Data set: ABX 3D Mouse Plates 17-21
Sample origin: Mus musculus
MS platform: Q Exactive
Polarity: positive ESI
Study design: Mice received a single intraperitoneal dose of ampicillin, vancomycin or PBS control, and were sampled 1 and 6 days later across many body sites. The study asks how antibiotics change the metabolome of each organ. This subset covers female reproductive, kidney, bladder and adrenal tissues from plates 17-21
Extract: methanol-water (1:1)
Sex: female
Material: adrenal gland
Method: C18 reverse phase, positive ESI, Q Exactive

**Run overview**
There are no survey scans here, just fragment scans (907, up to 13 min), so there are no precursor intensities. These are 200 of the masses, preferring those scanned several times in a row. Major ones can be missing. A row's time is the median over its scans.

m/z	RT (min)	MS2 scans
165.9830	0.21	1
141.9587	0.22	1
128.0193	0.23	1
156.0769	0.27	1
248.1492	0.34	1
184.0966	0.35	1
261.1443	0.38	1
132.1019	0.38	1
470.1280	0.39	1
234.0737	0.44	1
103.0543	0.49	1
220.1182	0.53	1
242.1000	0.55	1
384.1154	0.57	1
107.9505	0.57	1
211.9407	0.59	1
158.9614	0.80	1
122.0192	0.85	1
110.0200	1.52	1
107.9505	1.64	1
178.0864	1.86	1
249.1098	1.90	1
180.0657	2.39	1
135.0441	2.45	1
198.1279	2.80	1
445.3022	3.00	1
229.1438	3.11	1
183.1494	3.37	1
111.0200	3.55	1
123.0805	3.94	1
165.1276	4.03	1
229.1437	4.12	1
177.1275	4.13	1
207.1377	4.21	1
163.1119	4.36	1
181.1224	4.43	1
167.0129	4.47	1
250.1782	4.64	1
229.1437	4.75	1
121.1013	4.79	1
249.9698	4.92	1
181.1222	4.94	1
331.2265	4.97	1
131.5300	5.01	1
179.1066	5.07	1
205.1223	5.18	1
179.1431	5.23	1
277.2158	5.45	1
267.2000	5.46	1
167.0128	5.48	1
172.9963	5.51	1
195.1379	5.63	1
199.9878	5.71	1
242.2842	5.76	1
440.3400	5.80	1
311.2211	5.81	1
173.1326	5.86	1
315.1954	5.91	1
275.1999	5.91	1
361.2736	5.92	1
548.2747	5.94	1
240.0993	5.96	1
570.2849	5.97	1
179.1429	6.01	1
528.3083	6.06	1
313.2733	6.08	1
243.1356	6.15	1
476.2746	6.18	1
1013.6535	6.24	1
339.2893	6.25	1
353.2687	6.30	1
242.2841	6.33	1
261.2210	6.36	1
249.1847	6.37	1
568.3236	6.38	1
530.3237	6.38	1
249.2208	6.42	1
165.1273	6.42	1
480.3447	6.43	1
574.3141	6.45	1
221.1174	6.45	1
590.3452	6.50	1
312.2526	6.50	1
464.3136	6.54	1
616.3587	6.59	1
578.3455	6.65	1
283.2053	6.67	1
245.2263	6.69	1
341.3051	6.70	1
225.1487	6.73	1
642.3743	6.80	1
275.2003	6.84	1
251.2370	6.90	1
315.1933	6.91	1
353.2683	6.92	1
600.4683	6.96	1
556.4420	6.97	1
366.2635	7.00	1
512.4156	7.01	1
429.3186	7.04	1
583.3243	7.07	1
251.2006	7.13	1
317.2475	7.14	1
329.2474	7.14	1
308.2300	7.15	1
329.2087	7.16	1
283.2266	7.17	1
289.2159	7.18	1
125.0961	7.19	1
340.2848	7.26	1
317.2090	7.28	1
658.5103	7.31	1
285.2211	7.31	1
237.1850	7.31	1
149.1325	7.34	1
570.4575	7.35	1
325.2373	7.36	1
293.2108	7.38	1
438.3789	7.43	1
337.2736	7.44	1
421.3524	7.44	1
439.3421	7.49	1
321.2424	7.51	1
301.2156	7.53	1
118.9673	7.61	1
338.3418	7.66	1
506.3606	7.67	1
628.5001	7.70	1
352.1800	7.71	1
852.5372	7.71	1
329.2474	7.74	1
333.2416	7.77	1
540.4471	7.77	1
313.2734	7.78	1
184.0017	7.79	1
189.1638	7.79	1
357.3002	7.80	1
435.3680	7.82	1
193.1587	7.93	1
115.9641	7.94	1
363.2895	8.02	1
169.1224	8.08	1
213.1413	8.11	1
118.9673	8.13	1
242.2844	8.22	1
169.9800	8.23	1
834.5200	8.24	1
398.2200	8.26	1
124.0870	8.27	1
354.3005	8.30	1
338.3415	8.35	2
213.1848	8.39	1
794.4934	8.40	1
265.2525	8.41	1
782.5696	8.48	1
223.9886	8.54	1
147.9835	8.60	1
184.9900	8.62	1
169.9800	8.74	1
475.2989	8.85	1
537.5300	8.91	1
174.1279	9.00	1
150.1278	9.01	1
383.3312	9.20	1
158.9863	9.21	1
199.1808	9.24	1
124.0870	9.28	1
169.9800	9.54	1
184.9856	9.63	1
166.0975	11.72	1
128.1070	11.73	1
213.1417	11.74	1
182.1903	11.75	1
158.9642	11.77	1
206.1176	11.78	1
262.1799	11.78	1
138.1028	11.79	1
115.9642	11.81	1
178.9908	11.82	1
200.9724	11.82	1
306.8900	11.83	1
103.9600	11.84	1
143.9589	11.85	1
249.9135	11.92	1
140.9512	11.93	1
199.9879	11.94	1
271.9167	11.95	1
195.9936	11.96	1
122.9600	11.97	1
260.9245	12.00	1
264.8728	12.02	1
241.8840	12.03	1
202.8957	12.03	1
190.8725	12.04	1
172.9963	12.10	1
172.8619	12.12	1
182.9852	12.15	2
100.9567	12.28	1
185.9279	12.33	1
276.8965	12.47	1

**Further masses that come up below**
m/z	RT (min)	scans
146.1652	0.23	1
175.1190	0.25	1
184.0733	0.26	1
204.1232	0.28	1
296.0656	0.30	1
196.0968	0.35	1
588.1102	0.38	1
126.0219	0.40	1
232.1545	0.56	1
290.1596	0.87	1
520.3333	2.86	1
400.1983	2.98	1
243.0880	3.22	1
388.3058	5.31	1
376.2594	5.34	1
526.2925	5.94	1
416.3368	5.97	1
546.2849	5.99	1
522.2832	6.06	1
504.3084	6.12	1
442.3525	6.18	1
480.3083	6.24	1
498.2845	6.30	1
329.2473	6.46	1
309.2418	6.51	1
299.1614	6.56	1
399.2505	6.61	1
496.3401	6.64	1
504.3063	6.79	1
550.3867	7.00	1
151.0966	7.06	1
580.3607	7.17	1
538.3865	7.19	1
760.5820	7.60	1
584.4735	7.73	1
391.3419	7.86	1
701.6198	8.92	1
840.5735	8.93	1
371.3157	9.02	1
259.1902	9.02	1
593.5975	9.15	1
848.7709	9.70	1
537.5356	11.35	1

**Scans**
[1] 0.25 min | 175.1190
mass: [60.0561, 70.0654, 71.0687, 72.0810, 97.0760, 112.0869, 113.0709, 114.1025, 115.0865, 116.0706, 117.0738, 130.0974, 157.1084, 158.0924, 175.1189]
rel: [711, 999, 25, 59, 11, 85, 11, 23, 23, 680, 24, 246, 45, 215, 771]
C6H14N4O2, seen as [M+H]+. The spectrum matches Arginine, C(CNC(=N)N)CC(N)C(=O)O (MSI level 2). Class: Organic acids and derivatives / Carboxylic acids and derivatives.
Peak formulas, by exact mass:
70.0654: C4H8N+ (loss of C2H7N3O2)
72.0810: C4H10N+ (loss of C2H5N3O2)
112.0869: C5H10N3+ (loss of CH5NO2)
113.0709: C5H9N2O+ (loss of CH6N2O)
114.1025: C5H12N3+ (loss of CH3NO2)
115.0865: C5H11N2O+ (loss of CH4N2O)
116.0706: C5H10NO2+ (piece *CCCC(N)C(=O)O)
130.0974: C5H12N3O+ (loss of CH3NO)
157.1084: C6H13N4O+ (loss of H2O)
158.0924: C6H12N3O2+ (loss of NH3)
175.1189: precursor

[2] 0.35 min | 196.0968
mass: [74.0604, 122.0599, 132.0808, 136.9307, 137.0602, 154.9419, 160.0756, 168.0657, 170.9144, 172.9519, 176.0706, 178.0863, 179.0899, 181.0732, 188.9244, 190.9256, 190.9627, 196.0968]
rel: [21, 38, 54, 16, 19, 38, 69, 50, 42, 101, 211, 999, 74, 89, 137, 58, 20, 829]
Tentatively N-methyl-4,6,7-trihydroxy-1,2,3,4-tetrahydroisoquinoline, CN1Cc2cc(O)c(O)cc2C(O)C1 (C10H13NO3, [M+H]+). Confidence 0.55.
Peak formulas, by exact mass:
132.0808: C9H10N+ (loss of CH2O2 + H2O)
160.0756: C10H10NO+ (loss of 2 H2O)
168.0657: C8H10NO3+ (loss of C2H4)
178.0863: C10H12NO2+ (loss of H2O)
196.0968: precursor
Chance of each structure for C10H13NO3 [M+H]+:
N-methyl-4,6,7-trihydroxy-1,2,3,4-tetrahydroisoquinoline, CN1Cc2cc(O)c(O)cc2C(O)C1, p=0.55
2-methyl-3,4-dihydro-1H-isoquinoline-4,7,8-triol, CN1Cc2c(ccc(O)c2O)C(O)C1, p=0.09
CN1Cc2cc(O)c(O)cc2CC1O (in silico), p=0.03
something else, p=0.33

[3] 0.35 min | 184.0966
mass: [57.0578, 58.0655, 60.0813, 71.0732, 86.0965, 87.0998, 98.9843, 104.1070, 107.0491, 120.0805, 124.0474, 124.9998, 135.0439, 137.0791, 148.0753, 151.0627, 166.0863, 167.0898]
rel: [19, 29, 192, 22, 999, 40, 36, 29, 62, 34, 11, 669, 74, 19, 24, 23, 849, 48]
Likely Epinephrine, CNCC(O)c1ccc(O)c(O)c1 (C9H13NO3, [M+H]+). Confidence 0.85. Likely class: Phenols.
Peak formulas, by exact mass:
60.0813: C3H10N+ (loss of C6H4O3)
86.0965: C5H12N+ (loss of C4H2O3)
107.0491: C7H7O+ (loss of C2H7NO2)
135.0439: C8H7O2+
166.0863: C9H12NO2+ (loss of H2O)
Chance of each structure for C9H13NO3 [M+H]+:
Epinephrine, CNCC(O)c1ccc(O)c(O)c1, p=0.85
something else, p=0.15

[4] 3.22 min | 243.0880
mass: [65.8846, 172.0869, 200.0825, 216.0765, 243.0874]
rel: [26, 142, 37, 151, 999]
Likely lumichrome, Cc1cc2nc3[nH]c(=O)[nH]c(=O)c3nc2cc1C or a close isomer (C12H10N4O2, [M+H]+). Confidence 0.81. Likely class: Pteridines and derivatives.
Peak formulas, by exact mass:
172.0869: C10H10N3+ (loss of C2HNO2)
200.0825: C11H10N3O+ (loss of HNCO)
216.0765: C11H10N3O2+ (loss of HCN)
243.0874: precursor
Chance of each structure for C12H10N4O2 [M+H]+:
lumichrome, Cc1cc2nc3[nH]c(=O)[nH]c(=O)c3nc2cc1C, p=0.47
7,9-dimethyl-1H-benzo[g]pteridine-2,4-dione, Cc1cc(C)c2nc3[nH]c(=O)[nH]c(=O)c3nc2c1, p=0.06
Cc1cc(C)c2nc3c(=O)[nH][nH]c(=O)c3nc2c1, p=0.03
something else, p=0.44

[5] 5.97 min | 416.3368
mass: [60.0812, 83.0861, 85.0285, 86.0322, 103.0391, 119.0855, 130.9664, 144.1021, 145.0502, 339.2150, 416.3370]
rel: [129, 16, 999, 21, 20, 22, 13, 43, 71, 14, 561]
[M+H]+ of CAR 16:0;O, C23H45NO5 (rule-based lipid annotation).
Peak formulas, by exact mass:
60.0812: C3H10N+
85.0285: C4H5O2+
144.1021: C7H14NO2+
145.0502: C6H9O4+
416.3370: precursor

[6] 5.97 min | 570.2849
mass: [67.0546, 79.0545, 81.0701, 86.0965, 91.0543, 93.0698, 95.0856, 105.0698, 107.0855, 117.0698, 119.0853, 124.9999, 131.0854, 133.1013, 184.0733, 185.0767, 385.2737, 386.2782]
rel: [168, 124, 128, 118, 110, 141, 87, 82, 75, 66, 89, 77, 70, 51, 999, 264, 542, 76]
A weak lead: LPS 22:6, C28H44NO9P, [M+H]+. A better scan would help confirm this. Confidence 0.67.
Peak formulas, by exact mass:
67.0546: C5H7+
79.0545: C6H7+
81.0701: C6H9+
86.0965: C5H12N+
91.0543: C7H7+
93.0698: C7H9+
95.0856: C7H11+
105.0698: C8H9+
107.0855: C8H11+
117.0698: C9H9+
119.0853: C9H11+
124.9999: C2H6O4P+
131.0854: C10H11+
133.1013: C10H13+
184.0733: C5H15NO4P+
385.2737: C25H37O3+ (loss of C3H8NO6P)

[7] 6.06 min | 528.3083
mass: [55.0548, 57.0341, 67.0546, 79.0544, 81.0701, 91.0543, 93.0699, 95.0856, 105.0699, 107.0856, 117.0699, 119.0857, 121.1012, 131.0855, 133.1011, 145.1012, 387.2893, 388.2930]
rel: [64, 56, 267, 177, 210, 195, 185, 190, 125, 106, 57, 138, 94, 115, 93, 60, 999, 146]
Lipid: LPE 22:5 (C27H46NO7P, [M+H]+).
Peak formulas, by exact mass:
55.0548: C4H7+
57.0341: C3H5O+
67.0546: C5H7+
79.0544: C6H7+
81.0701: C6H9+
91.0543: C7H7+
93.0699: C7H9+
95.0856: C7H11+
105.0699: C8H9+
107.0856: C8H11+
117.0699: C9H9+
119.0857: C9H11+
121.1012: C9H13+
131.0855: C10H11+
133.1011: C10H13+
145.1012: C11H13+
387.2893: C25H39O3+ (loss of C2H8NO4P)

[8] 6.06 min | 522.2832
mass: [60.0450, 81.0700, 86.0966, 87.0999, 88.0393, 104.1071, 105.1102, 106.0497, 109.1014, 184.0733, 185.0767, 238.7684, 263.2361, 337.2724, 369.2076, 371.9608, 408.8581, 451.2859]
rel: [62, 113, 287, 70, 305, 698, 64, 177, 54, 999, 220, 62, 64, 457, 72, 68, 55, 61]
A weak lead: LPS 18:2, C24H44NO9P, [M+H]+. Confidence 0.52.
Peak formulas, by exact mass:
60.0450: C2H6NO+
81.0700: C6H9+
86.0966: C5H12N+
88.0393: C3H6NO2+
104.1071: C5H14NO+
106.0497: C3H8NO3+
109.1014: C8H13+
184.0733: C5H15NO4P+
263.2361: C18H31O+

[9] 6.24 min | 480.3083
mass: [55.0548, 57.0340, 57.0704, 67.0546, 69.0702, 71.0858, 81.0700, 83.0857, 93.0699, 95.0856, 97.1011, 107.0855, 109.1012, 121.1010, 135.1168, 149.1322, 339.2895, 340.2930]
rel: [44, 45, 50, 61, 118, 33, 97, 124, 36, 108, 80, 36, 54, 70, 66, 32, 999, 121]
[M+H]+ of LPE 18:1, C23H46NO7P (rule-based lipid annotation).
Peak formulas, by exact mass:
55.0548: C4H7+
57.0340: C3H5O+
57.0704: C4H9+
67.0546: C5H7+
69.0702: C5H9+
81.0700: C6H9+
83.0857: C6H11+
95.0856: C7H11+
97.1011: C7H13+
109.1012: C8H13+
121.1010: C9H13+
135.1168: C10H15+
339.2895: C21H39O3+ (loss of C2H8NO4P)

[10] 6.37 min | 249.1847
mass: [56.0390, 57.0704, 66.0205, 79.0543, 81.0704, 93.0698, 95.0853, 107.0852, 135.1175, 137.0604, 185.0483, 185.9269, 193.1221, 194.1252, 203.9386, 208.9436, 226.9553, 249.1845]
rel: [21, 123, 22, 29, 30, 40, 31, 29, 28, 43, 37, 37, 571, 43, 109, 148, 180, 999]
Likely 3',5'-Bis(tert-butyl)-4'-hydroxyacetophenone, CC(=O)c1cc(C(C)(C)C)c(O)c(C(C)(C)C)c1 (C16H24O2, [M+H]+). Confidence 0.70.
Peak formulas, by exact mass:
57.0704: C4H9+ (piece *C(C)(C)C)
79.0543: C6H7+ (loss of C10H18O2)
81.0704: C6H9+ (loss of C10H16O2)
93.0698: C7H9+ (loss of C9H16O2)
95.0853: C7H11+ (loss of C9H14O2)
107.0852: C8H11+ (loss of C8H14O2)
135.1175: C10H15+ (loss of C6H10O2)
137.0604: C8H9O2+ (loss of C8H16)
193.1221: C12H17O2+ (piece *c1cc(C(C)=O)cc(C(C)(C)C)c1O)
249.1845: precursor
Chance of each structure for C16H24O2 [M+H]+:
3',5'-Bis(tert-butyl)-4'-hydroxyacetophenone, CC(=O)c1cc(C(C)(C)C)c(O)c(C(C)(C)C)c1, p=0.70
something else, p=0.30

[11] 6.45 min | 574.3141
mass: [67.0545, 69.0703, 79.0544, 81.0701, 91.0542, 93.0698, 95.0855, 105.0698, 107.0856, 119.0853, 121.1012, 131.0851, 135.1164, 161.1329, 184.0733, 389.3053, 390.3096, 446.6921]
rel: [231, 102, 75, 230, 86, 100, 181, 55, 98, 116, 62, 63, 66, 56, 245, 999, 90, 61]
A weak lead: LPS 22:4, C28H48NO9P, [M+H]+. Confidence 0.61.
Peak formulas, by exact mass:
67.0545: C5H7+
69.0703: C5H9+
79.0544: C6H7+
81.0701: C6H9+
91.0542: C7H7+
93.0698: C7H9+
95.0855: C7H11+
105.0698: C8H9+
107.0856: C8H11+
119.0853: C9H11+
121.1012: C9H13+
131.0851: C10H11+
135.1164: C10H15+
161.1329: C12H17+
184.0733: C5H15NO4P+
389.3053: C25H41O3+ (loss of C3H8NO6P)

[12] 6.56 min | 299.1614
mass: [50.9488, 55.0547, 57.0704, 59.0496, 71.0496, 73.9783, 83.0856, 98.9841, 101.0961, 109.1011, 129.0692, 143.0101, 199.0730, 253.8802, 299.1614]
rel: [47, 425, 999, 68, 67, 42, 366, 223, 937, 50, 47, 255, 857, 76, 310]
[M+H]+ of Bis(2-butoxyethyl) hydrogen phosphate (C12H27O6P); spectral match. CCCCOCCOP(=O)(O)OCCOCCCC.
Peak formulas, by exact mass:
55.0547: C4H7+
57.0704: C4H9+ (piece *CCCC)
59.0496: C3H7O+
83.0856: C6H11+
98.9841: H4O4P+
101.0961: C6H13O+ (piece *CCOCCCC)
143.0101: C2H8O5P+ (loss of C10H20O)
199.0730: C6H16O5P+ (piece *OP(=O)(O)OCCOCCCC)
299.1614: precursor

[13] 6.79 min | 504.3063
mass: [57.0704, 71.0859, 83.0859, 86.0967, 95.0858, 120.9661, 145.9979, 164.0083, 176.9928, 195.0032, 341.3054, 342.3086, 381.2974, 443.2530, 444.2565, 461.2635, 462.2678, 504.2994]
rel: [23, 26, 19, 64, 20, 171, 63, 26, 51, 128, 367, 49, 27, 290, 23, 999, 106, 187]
Lipid LPE 18:0 (C23H48NO7P, [M+Na]+), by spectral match. (lysophosphatidylethanolamine).
Peak formulas, by exact mass:
145.9979: C2H6NNaO3P+
164.0083: C2H8NNaO4P+
176.9928: C3H7NaO5P+
195.0032: C3H9NaO6P+
341.3054: C21H41O3+ (loss of C2H7NNaO4P)
381.2974: C21H42NaO4+ (loss of C2H6NO3P)
443.2530: C21H41NaO6P+ (loss of C2H7NO)
461.2635: C21H43NaO7P+ (loss of C2H5N)

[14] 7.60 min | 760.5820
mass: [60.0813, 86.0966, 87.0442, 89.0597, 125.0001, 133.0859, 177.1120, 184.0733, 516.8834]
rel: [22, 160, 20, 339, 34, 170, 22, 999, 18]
Fragments are those of a phosphatidylcholine. Mass fits PC 34:1, C42H82NO8P, as [M+H]+. Only the total of carbons and double bonds is known.
Peak formulas, by exact mass:
86.0966: C5H12N+
184.0733: C5H15NO4P+

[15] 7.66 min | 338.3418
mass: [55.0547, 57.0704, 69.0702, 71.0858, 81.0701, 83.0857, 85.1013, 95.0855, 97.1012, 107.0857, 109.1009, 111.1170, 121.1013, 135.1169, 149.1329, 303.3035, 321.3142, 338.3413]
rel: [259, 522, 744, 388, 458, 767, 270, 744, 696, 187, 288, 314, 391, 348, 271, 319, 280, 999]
FA 22:1 amide, C22H43NO, [M+H]+ (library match). The chain is known only by its carbons and double bonds. Class: fatty acid amide.
Peak formulas, by exact mass:
55.0547: C4H7+
57.0704: C4H9+
69.0702: C5H9+
71.0858: C5H11+
81.0701: C6H9+
83.0857: C6H11+
85.1013: C6H13+
95.0855: C7H11+
97.1012: C7H13+
107.0857: C8H11+
109.1009: C8H13+
111.1170: C8H15+
121.1013: C9H13+
135.1169: C10H15+
149.1329: C11H17+
321.3142: C22H41O+ (loss of NH3)
338.3413: precursor

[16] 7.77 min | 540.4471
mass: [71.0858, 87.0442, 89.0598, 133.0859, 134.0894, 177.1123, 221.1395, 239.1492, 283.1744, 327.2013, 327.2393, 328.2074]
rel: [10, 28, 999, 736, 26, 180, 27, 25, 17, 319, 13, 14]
Tentatively CCCCCCCCCCCCCCOCCOCCOCCOCCOCCOCCOCCO or a related isomer (C28H58O8, [M+NH4]+). Confidence 0.61. Likely class: Organooxygen compounds.
Peak formulas, by exact mass:
327.2013: C14H31O8+

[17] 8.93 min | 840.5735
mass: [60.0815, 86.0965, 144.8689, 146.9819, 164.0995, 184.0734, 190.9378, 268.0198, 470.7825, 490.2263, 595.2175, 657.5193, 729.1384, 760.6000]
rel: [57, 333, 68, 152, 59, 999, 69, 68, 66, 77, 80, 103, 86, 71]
A weak lead: PS 40:4, C46H82NO10P, [M+H]+. This spectrum alone may not be enough to confirm it. Confidence 0.60.
Peak formulas, by exact mass:
60.0815: C3H10N+
86.0965: C5H12N+
184.0734: C5H15NO4P+
190.9378: C4O7P+

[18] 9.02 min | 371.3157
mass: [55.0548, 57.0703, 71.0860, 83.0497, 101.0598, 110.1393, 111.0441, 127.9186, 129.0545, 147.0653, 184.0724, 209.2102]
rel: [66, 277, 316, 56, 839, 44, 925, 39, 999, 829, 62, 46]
Neutral formula C22H42O4 ([M+H]+); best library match Di(2-ethylhexyl) adipate, SMILES CCCCC(CC)COC(=O)CCCCC(=O)OCC(CC)CCCC. (Fatty Acyls).
Peak formulas, by exact mass:
55.0548: C4H7+
57.0703: C4H9+ (piece *CCCC)
71.0860: C5H11+
83.0497: C5H7O+
101.0598: C5H9O2+
111.0441: C6H7O2+
129.0545: C6H9O3+
147.0653: C6H11O4+

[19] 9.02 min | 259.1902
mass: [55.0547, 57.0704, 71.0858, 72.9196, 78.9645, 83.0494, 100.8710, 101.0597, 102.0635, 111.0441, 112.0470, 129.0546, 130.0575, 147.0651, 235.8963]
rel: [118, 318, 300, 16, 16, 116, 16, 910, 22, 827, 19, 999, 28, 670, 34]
Likely Mono(2-ethylhexyl) adipate, CCCCC(CC)COC(=O)CCCCC(=O)O or a close isomer (C14H26O4, [M+H]+). Confidence 0.83. Likely class: Fatty Acyls.
Peak formulas, by exact mass:
55.0547: C4H7+
57.0704: C4H9+
71.0858: C5H11+ (loss of C9H16O4)
83.0494: C5H7O+ (loss of C9H20O3)
101.0597: C5H9O2+ (loss of C9H18O2)
111.0441: C6H7O2+
129.0546: C6H9O3+ (loss of C8H18O)
147.0651: C6H11O4+ (loss of C8H16)
Chance of each structure for C14H26O4 [M+H]+:
Mono(2-ethylhexyl) adipate, CCCCC(CC)COC(=O)CCCCC(=O)O, p=0.40
Diisobutyl adipate, CC(C)COC(=O)CCCCC(=O)OCC(C)C, p=0.04
something else, p=0.56

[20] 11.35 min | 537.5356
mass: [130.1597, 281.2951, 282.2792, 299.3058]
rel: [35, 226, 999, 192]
Tentatively N-[2-(hexadecanoylamino)ethyl]hexadecanamide, CCCCCCCCCCCCCCCC(=O)NCCNC(=O)CCCCCCCCCCCCCCC or a related isomer (C34H68N2O2, [M+H]+). Confidence 0.51. Likely class: Fatty Acyls.
Peak formulas, by exact mass:
281.2951: C18H37N2+
282.2792: C18H36NO+
299.3058: C18H39N2O+
Chance of each structure for C34H68N2O2 [M+H]+:
N-[2-(hexadecanoylamino)ethyl]hexadecanamide, CCCCCCCCCCCCCCCC(=O)NCCNC(=O)CCCCCCCCCCCCCCC, p=0.49
2-hexyl-N-[2-(2-hexyldecanoylamino)ethyl]decanamide, CCCCCCCCC(CCCCCC)C(=O)NCCNC(=O)C(CCCCCC)CCCCCCCC, p=0.04
something else, p=0.47

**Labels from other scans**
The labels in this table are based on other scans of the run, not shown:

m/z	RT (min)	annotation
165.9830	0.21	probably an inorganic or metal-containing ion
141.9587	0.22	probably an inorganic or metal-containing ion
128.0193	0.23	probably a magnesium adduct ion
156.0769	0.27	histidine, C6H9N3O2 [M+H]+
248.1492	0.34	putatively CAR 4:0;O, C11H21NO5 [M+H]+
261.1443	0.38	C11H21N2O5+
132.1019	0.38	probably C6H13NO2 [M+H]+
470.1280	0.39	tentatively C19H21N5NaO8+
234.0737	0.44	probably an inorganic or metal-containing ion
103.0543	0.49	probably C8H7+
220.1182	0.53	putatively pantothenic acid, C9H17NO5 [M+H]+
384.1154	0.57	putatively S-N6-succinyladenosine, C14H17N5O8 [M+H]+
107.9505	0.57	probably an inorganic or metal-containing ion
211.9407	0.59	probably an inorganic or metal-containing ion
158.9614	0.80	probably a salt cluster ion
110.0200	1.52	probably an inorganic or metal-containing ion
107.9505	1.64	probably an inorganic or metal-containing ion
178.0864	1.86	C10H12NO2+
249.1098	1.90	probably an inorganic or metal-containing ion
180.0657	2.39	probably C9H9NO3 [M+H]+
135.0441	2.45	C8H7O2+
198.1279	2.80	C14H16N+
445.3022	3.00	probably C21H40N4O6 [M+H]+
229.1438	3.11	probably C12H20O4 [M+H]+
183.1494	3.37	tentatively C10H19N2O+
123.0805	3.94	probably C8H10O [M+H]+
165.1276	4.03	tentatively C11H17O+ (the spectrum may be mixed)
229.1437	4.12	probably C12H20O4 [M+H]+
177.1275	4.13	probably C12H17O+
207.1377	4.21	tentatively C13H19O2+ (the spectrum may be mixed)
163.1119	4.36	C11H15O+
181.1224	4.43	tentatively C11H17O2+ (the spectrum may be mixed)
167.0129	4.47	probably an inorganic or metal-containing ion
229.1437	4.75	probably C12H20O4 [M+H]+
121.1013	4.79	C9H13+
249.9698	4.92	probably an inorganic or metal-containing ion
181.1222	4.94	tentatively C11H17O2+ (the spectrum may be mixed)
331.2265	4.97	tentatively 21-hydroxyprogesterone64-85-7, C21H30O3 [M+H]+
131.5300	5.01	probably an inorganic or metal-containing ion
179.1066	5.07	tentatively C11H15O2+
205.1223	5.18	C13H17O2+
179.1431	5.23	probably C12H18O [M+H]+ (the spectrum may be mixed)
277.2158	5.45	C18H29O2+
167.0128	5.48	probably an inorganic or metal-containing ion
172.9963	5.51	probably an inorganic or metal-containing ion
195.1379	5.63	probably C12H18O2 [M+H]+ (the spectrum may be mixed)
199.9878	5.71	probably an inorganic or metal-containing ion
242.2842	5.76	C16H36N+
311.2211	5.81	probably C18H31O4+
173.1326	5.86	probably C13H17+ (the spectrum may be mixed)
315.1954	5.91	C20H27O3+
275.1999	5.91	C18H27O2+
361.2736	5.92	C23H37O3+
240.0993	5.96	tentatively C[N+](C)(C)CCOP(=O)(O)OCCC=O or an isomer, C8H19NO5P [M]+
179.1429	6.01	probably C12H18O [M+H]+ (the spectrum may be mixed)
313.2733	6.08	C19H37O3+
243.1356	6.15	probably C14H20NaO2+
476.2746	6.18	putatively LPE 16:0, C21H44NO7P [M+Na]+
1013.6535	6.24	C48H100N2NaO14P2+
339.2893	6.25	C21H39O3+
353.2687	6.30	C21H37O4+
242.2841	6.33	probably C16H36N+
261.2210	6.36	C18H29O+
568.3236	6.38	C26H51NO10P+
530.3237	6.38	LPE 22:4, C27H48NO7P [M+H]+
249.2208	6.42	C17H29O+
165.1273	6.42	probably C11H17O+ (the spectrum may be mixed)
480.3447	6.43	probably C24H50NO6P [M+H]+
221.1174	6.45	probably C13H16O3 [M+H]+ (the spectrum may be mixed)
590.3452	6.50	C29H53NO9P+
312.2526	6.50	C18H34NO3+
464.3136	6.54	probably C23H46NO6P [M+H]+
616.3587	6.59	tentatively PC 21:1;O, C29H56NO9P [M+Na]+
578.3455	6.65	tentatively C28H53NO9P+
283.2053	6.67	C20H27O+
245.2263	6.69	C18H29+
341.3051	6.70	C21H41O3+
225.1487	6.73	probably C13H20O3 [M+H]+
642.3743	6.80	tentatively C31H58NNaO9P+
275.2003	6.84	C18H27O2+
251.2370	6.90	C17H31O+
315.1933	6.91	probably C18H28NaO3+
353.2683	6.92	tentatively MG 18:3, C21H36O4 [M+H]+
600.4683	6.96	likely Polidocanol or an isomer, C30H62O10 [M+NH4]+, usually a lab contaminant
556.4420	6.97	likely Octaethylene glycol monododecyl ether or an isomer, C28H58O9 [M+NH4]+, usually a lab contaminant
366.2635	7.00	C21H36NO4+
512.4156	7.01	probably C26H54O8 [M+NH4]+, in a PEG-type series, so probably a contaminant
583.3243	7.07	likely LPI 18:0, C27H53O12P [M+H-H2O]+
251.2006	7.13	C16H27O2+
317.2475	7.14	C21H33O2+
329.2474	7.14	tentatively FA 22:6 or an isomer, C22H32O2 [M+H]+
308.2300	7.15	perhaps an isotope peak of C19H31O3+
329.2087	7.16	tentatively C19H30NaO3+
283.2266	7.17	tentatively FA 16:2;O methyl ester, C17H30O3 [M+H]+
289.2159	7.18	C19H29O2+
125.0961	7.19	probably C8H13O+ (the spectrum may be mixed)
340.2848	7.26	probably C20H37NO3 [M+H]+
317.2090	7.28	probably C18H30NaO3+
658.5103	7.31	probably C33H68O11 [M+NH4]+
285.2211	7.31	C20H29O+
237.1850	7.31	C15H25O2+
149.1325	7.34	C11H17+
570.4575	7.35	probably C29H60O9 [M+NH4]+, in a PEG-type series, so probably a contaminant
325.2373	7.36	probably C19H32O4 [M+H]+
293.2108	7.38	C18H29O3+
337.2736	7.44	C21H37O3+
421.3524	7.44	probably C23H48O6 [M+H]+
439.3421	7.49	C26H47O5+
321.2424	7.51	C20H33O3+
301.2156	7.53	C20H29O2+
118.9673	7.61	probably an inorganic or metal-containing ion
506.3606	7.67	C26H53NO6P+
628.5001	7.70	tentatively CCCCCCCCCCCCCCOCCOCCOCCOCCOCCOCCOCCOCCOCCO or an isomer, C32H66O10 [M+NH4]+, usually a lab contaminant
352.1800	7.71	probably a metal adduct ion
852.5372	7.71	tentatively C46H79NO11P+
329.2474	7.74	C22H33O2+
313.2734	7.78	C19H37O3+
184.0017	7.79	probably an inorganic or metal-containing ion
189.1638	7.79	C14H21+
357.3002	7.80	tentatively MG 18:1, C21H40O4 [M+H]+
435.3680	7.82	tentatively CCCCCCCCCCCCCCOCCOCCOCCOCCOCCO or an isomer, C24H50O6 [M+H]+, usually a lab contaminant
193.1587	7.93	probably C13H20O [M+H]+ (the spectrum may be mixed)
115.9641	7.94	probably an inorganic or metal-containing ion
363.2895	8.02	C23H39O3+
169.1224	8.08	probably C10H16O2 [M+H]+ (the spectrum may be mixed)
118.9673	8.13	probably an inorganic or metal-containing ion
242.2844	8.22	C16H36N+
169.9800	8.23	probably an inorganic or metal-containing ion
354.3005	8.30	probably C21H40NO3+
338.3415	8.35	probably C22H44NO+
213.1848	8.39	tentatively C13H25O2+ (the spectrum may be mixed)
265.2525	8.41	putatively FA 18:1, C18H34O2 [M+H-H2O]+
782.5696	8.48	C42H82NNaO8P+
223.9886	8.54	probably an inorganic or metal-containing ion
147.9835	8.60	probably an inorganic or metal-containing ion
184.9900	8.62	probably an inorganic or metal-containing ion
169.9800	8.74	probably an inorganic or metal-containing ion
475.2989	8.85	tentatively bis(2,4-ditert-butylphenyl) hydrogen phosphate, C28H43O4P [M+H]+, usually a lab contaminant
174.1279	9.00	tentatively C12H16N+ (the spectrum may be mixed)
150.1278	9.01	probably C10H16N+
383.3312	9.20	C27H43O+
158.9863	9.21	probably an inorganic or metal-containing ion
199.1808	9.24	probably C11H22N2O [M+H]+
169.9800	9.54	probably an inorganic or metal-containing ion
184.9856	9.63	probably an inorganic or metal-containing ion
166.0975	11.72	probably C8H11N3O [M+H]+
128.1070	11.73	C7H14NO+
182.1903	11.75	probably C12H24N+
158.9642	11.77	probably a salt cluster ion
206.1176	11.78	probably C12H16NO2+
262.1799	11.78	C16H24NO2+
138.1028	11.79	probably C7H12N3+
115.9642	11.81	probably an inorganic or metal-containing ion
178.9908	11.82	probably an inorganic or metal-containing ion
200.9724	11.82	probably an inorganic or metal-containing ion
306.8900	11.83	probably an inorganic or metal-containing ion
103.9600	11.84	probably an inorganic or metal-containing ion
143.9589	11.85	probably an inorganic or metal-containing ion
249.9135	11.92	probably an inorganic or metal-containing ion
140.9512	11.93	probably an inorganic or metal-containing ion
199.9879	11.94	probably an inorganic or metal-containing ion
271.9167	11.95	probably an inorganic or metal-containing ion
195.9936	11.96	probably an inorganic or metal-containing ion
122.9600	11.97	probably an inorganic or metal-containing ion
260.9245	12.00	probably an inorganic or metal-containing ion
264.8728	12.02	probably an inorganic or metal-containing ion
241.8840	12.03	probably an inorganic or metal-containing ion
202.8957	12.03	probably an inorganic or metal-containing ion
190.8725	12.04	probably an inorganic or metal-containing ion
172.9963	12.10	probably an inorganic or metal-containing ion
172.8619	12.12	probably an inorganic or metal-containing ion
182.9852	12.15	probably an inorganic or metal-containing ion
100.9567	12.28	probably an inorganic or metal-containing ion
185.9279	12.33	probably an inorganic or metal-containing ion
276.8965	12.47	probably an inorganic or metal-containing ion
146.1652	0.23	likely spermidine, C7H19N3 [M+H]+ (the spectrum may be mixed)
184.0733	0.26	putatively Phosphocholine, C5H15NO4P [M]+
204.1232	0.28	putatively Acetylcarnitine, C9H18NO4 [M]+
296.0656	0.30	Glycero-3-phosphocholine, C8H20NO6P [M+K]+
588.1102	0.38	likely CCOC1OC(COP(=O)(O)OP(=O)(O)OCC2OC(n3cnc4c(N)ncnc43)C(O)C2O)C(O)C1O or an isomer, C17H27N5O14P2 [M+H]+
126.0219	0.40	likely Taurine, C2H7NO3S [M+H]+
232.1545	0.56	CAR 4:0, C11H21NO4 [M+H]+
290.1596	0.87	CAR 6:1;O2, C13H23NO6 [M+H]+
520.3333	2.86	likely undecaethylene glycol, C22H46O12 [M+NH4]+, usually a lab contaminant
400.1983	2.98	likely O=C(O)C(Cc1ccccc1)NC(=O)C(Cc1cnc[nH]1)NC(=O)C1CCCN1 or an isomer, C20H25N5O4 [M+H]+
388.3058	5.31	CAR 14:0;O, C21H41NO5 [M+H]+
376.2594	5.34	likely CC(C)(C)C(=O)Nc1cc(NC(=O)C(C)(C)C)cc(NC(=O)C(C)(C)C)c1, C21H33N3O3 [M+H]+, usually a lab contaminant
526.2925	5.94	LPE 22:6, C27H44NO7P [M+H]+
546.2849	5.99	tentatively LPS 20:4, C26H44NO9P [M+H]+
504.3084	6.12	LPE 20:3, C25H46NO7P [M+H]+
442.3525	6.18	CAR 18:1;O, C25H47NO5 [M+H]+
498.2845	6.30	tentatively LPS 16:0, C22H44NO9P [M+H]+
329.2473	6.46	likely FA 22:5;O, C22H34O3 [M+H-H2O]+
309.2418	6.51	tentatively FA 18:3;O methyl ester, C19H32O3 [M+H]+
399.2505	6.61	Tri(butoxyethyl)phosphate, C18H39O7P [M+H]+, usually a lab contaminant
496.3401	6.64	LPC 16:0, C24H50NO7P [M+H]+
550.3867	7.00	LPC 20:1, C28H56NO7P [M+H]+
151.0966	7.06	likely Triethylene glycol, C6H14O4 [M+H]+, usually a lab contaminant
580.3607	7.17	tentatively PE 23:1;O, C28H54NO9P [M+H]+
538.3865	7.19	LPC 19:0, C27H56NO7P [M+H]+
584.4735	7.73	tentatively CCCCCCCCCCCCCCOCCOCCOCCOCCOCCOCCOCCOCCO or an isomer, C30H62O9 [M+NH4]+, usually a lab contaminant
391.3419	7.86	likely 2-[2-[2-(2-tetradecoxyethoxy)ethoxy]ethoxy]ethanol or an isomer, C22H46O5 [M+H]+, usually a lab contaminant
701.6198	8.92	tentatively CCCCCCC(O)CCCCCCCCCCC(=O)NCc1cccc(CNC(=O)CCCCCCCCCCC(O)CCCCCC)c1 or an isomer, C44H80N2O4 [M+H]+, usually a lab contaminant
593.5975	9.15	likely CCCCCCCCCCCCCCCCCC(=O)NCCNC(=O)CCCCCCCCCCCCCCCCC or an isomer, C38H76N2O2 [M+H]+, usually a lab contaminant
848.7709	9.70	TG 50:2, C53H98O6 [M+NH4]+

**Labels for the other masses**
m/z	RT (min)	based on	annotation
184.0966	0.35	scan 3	likely Epinephrine, C9H13NO3 [M+H]+
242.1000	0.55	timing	probably [M+Na]+ of the molecule that gives 220.1182 (putatively pantothenic acid)
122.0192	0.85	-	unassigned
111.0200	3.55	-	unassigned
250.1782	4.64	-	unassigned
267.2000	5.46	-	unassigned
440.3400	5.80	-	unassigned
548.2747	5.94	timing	probably [M+Na]+ of the molecule that gives 526.2925 (LPE 22:6)
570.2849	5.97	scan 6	tentatively LPS 22:6, C28H44NO9P [M+H]+
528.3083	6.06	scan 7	LPE 22:5, C27H46NO7P [M+H]+
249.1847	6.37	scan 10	likely 3',5'-Bis(tert-butyl)-4'-hydroxyacetophenone, C16H24O2 [M+H]+, usually a lab contaminant
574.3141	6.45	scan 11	tentatively LPS 22:4, C28H48NO9P [M+H]+
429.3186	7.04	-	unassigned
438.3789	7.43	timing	probably [M+NH4]+ of the molecule that gives 421.3524 (C23H48O6)
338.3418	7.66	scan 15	putatively FA 22:1 amide, C22H43NO [M+H]+, usually a lab contaminant
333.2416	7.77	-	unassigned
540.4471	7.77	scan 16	tentatively CCCCCCCCCCCCCCOCCOCCOCCOCCOCCOCCOCCO or an isomer, C28H58O8 [M+NH4]+, usually a lab contaminant
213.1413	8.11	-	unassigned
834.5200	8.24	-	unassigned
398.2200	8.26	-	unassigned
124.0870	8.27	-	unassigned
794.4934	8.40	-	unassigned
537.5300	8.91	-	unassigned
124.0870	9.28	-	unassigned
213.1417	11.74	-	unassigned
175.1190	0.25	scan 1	putatively Arginine, C6H14N4O2 [M+H]+
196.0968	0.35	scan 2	tentatively N-methyl-4,6,7-trihydroxy-1,2,3,4-tetrahydroisoquinoline, C10H13NO3 [M+H]+
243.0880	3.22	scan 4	likely lumichrome or an isomer, C12H10N4O2 [M+H]+
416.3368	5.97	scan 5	CAR 16:0;O, C23H45NO5 [M+H]+
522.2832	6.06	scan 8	tentatively LPS 18:2, C24H44NO9P [M+H]+
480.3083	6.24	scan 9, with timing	LPE 18:1, C23H46NO7P [M+H]+, though it may just be [M+K]+ of the molecule that gives 442.3525 (CAR 18:1;O)
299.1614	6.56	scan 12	putatively Bis(2-butoxyethyl) hydrogen phosphate, C12H27O6P [M+H]+, usually a lab contaminant
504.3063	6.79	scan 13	putatively LPE 18:0, C23H48NO7P [M+Na]+
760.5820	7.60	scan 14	PC 34:1, C42H82NO8P [M+H]+
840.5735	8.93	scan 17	tentatively PS 40:4, C46H82NO10P [M+H]+
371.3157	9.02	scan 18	putatively Di(2-ethylhexyl) adipate, C22H42O4 [M+H]+, usually a lab contaminant
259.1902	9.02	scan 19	likely Mono(2-ethylhexyl) adipate or an isomer, C14H26O4 [M+H]+, usually a lab contaminant
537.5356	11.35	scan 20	tentatively N-[2-(hexadecanoylamino)ethyl]hexadecanamide or an isomer, C34H68N2O2 [M+H]+, usually a lab contaminant

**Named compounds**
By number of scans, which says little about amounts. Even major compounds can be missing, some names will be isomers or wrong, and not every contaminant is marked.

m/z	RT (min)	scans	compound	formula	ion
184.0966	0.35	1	likely Epinephrine	C9H13NO3	[M+H]+
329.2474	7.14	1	tentatively FA 22:6 or an isomer	C22H32O2	[M+H]+
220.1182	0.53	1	putatively pantothenic acid	C9H17NO5	[M+H]+
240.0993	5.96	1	tentatively C[N+](C)(C)CCOP(=O)(O)OCCC=O or an isomer	C8H19NO5P	[M]+
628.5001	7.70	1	tentatively CCCCCCCCCCCCCCOCCOCCOCCOCCOCCOCCOCCOCCOCCO or an isomer, usually a lab contaminant	C32H66O10	[M+NH4]+
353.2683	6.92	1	tentatively MG 18:3	C21H36O4	[M+H]+
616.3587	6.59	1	tentatively PC 21:1;O	C29H56NO9P	[M+Na]+
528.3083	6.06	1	LPE 22:5	C27H46NO7P	[M+H]+
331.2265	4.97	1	tentatively 21-hydroxyprogesterone64-85-7	C21H30O3	[M+H]+
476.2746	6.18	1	putatively LPE 16:0	C21H44NO7P	[M+Na]+
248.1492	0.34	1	putatively CAR 4:0;O	C11H21NO5	[M+H]+
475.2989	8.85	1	tentatively bis(2,4-ditert-butylphenyl) hydrogen phosphate, usually a lab contaminant	C28H43O4P	[M+H]+
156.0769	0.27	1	histidine	C6H9N3O2	[M+H]+
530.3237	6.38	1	LPE 22:4	C27H48NO7P	[M+H]+
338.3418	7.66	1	putatively FA 22:1 amide, usually a lab contaminant	C22H43NO	[M+H]+
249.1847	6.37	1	likely 3',5'-Bis(tert-butyl)-4'-hydroxyacetophenone, usually a lab contaminant	C16H24O2	[M+H]+
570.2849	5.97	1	tentatively LPS 22:6	C28H44NO9P	[M+H]+
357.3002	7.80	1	tentatively MG 18:1	C21H40O4	[M+H]+
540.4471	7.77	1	tentatively CCCCCCCCCCCCCCOCCOCCOCCOCCOCCOCCOCCO or an isomer, usually a lab contaminant	C28H58O8	[M+NH4]+
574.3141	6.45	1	tentatively LPS 22:4	C28H48NO9P	[M+H]+
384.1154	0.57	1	putatively S-N6-succinyladenosine	C14H17N5O8	[M+H]+
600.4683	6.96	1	likely Polidocanol or an isomer, usually a lab contaminant	C30H62O10	[M+NH4]+
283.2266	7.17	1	tentatively FA 16:2;O methyl ester	C17H30O3	[M+H]+
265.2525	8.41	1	putatively FA 18:1	C18H34O2	[M+H-H2O]+
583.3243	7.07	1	likely LPI 18:0	C27H53O12P	[M+H-H2O]+
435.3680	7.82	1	tentatively CCCCCCCCCCCCCCOCCOCCOCCOCCOCCO or an isomer, usually a lab contaminant	C24H50O6	[M+H]+
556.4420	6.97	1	likely Octaethylene glycol monododecyl ether or an isomer, usually a lab contaminant	C28H58O9	[M+NH4]+
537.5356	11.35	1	tentatively N-[2-(hexadecanoylamino)ethyl]hexadecanamide or an isomer, usually a lab contaminant	C34H68N2O2	[M+H]+
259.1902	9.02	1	likely Mono(2-ethylhexyl) adipate or an isomer, usually a lab contaminant	C14H26O4	[M+H]+
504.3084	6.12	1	LPE 20:3	C25H46NO7P	[M+H]+
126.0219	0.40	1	likely Taurine	C2H7NO3S	[M+H]+
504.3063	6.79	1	putatively LPE 18:0	C23H48NO7P	[M+Na]+
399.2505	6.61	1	Tri(butoxyethyl)phosphate, usually a lab contaminant	C18H39O7P	[M+H]+
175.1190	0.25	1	putatively Arginine	C6H14N4O2	[M+H]+
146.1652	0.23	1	likely spermidine (the spectrum may be mixed)	C7H19N3	[M+H]+
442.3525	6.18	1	CAR 18:1;O	C25H47NO5	[M+H]+
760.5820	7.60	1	PC 34:1	C42H82NO8P	[M+H]+
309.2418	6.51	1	tentatively FA 18:3;O methyl ester	C19H32O3	[M+H]+
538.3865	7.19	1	LPC 19:0	C27H56NO7P	[M+H]+
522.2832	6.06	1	tentatively LPS 18:2	C24H44NO9P	[M+H]+
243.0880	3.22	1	likely lumichrome or an isomer	C12H10N4O2	[M+H]+
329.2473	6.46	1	likely FA 22:5;O	C22H34O3	[M+H-H2O]+
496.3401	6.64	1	LPC 16:0	C24H50NO7P	[M+H]+
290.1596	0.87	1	CAR 6:1;O2	C13H23NO6	[M+H]+
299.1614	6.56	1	putatively Bis(2-butoxyethyl) hydrogen phosphate, usually a lab contaminant	C12H27O6P	[M+H]+
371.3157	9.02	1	putatively Di(2-ethylhexyl) adipate, usually a lab contaminant	C22H42O4	[M+H]+
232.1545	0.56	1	CAR 4:0	C11H21NO4	[M+H]+
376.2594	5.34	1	likely CC(C)(C)C(=O)Nc1cc(NC(=O)C(C)(C)C)cc(NC(=O)C(C)(C)C)c1, usually a lab contaminant	C21H33N3O3	[M+H]+
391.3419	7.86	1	likely 2-[2-[2-(2-tetradecoxyethoxy)ethoxy]ethoxy]ethanol or an isomer, usually a lab contaminant	C22H46O5	[M+H]+
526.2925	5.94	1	LPE 22:6	C27H44NO7P	[M+H]+
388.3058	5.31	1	CAR 14:0;O	C21H41NO5	[M+H]+
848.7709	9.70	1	TG 50:2	C53H98O6	[M+NH4]+
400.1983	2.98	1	likely O=C(O)C(Cc1ccccc1)NC(=O)C(Cc1cnc[nH]1)NC(=O)C1CCCN1 or an isomer	C20H25N5O4	[M+H]+
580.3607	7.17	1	tentatively PE 23:1;O	C28H54NO9P	[M+H]+
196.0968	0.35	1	tentatively N-methyl-4,6,7-trihydroxy-1,2,3,4-tetrahydroisoquinoline	C10H13NO3	[M+H]+
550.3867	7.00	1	LPC 20:1	C28H56NO7P	[M+H]+
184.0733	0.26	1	putatively Phosphocholine	C5H15NO4P	[M]+
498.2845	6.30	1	tentatively LPS 16:0	C22H44NO9P	[M+H]+
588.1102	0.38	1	likely CCOC1OC(COP(=O)(O)OP(=O)(O)OCC2OC(n3cnc4c(N)ncnc43)C(O)C2O)C(O)C1O or an isomer	C17H27N5O14P2	[M+H]+
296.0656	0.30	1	Glycero-3-phosphocholine	C8H20NO6P	[M+K]+
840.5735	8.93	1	tentatively PS 40:4	C46H82NO10P	[M+H]+
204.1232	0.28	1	putatively Acetylcarnitine	C9H18NO4	[M]+
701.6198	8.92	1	tentatively CCCCCCC(O)CCCCCCCCCCC(=O)NCc1cccc(CNC(=O)CCCCCCCCCCC(O)CCCCCC)c1 or an isomer, usually a lab contaminant	C44H80N2O4	[M+H]+
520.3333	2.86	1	likely undecaethylene glycol, usually a lab contaminant	C22H46O12	[M+NH4]+
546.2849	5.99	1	tentatively LPS 20:4	C26H44NO9P	[M+H]+
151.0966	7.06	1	likely Triethylene glycol, usually a lab contaminant	C6H14O4	[M+H]+
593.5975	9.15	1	likely CCCCCCCCCCCCCCCCCC(=O)NCCNC(=O)CCCCCCCCCCCCCCCCC or an isomer, usually a lab contaminant	C38H76N2O2	[M+H]+
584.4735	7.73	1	tentatively CCCCCCCCCCCCCCOCCOCCOCCOCCOCCOCCOCCOCCO or an isomer, usually a lab contaminant	C30H62O9	[M+NH4]+
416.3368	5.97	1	CAR 16:0;O	C23H45NO5	[M+H]+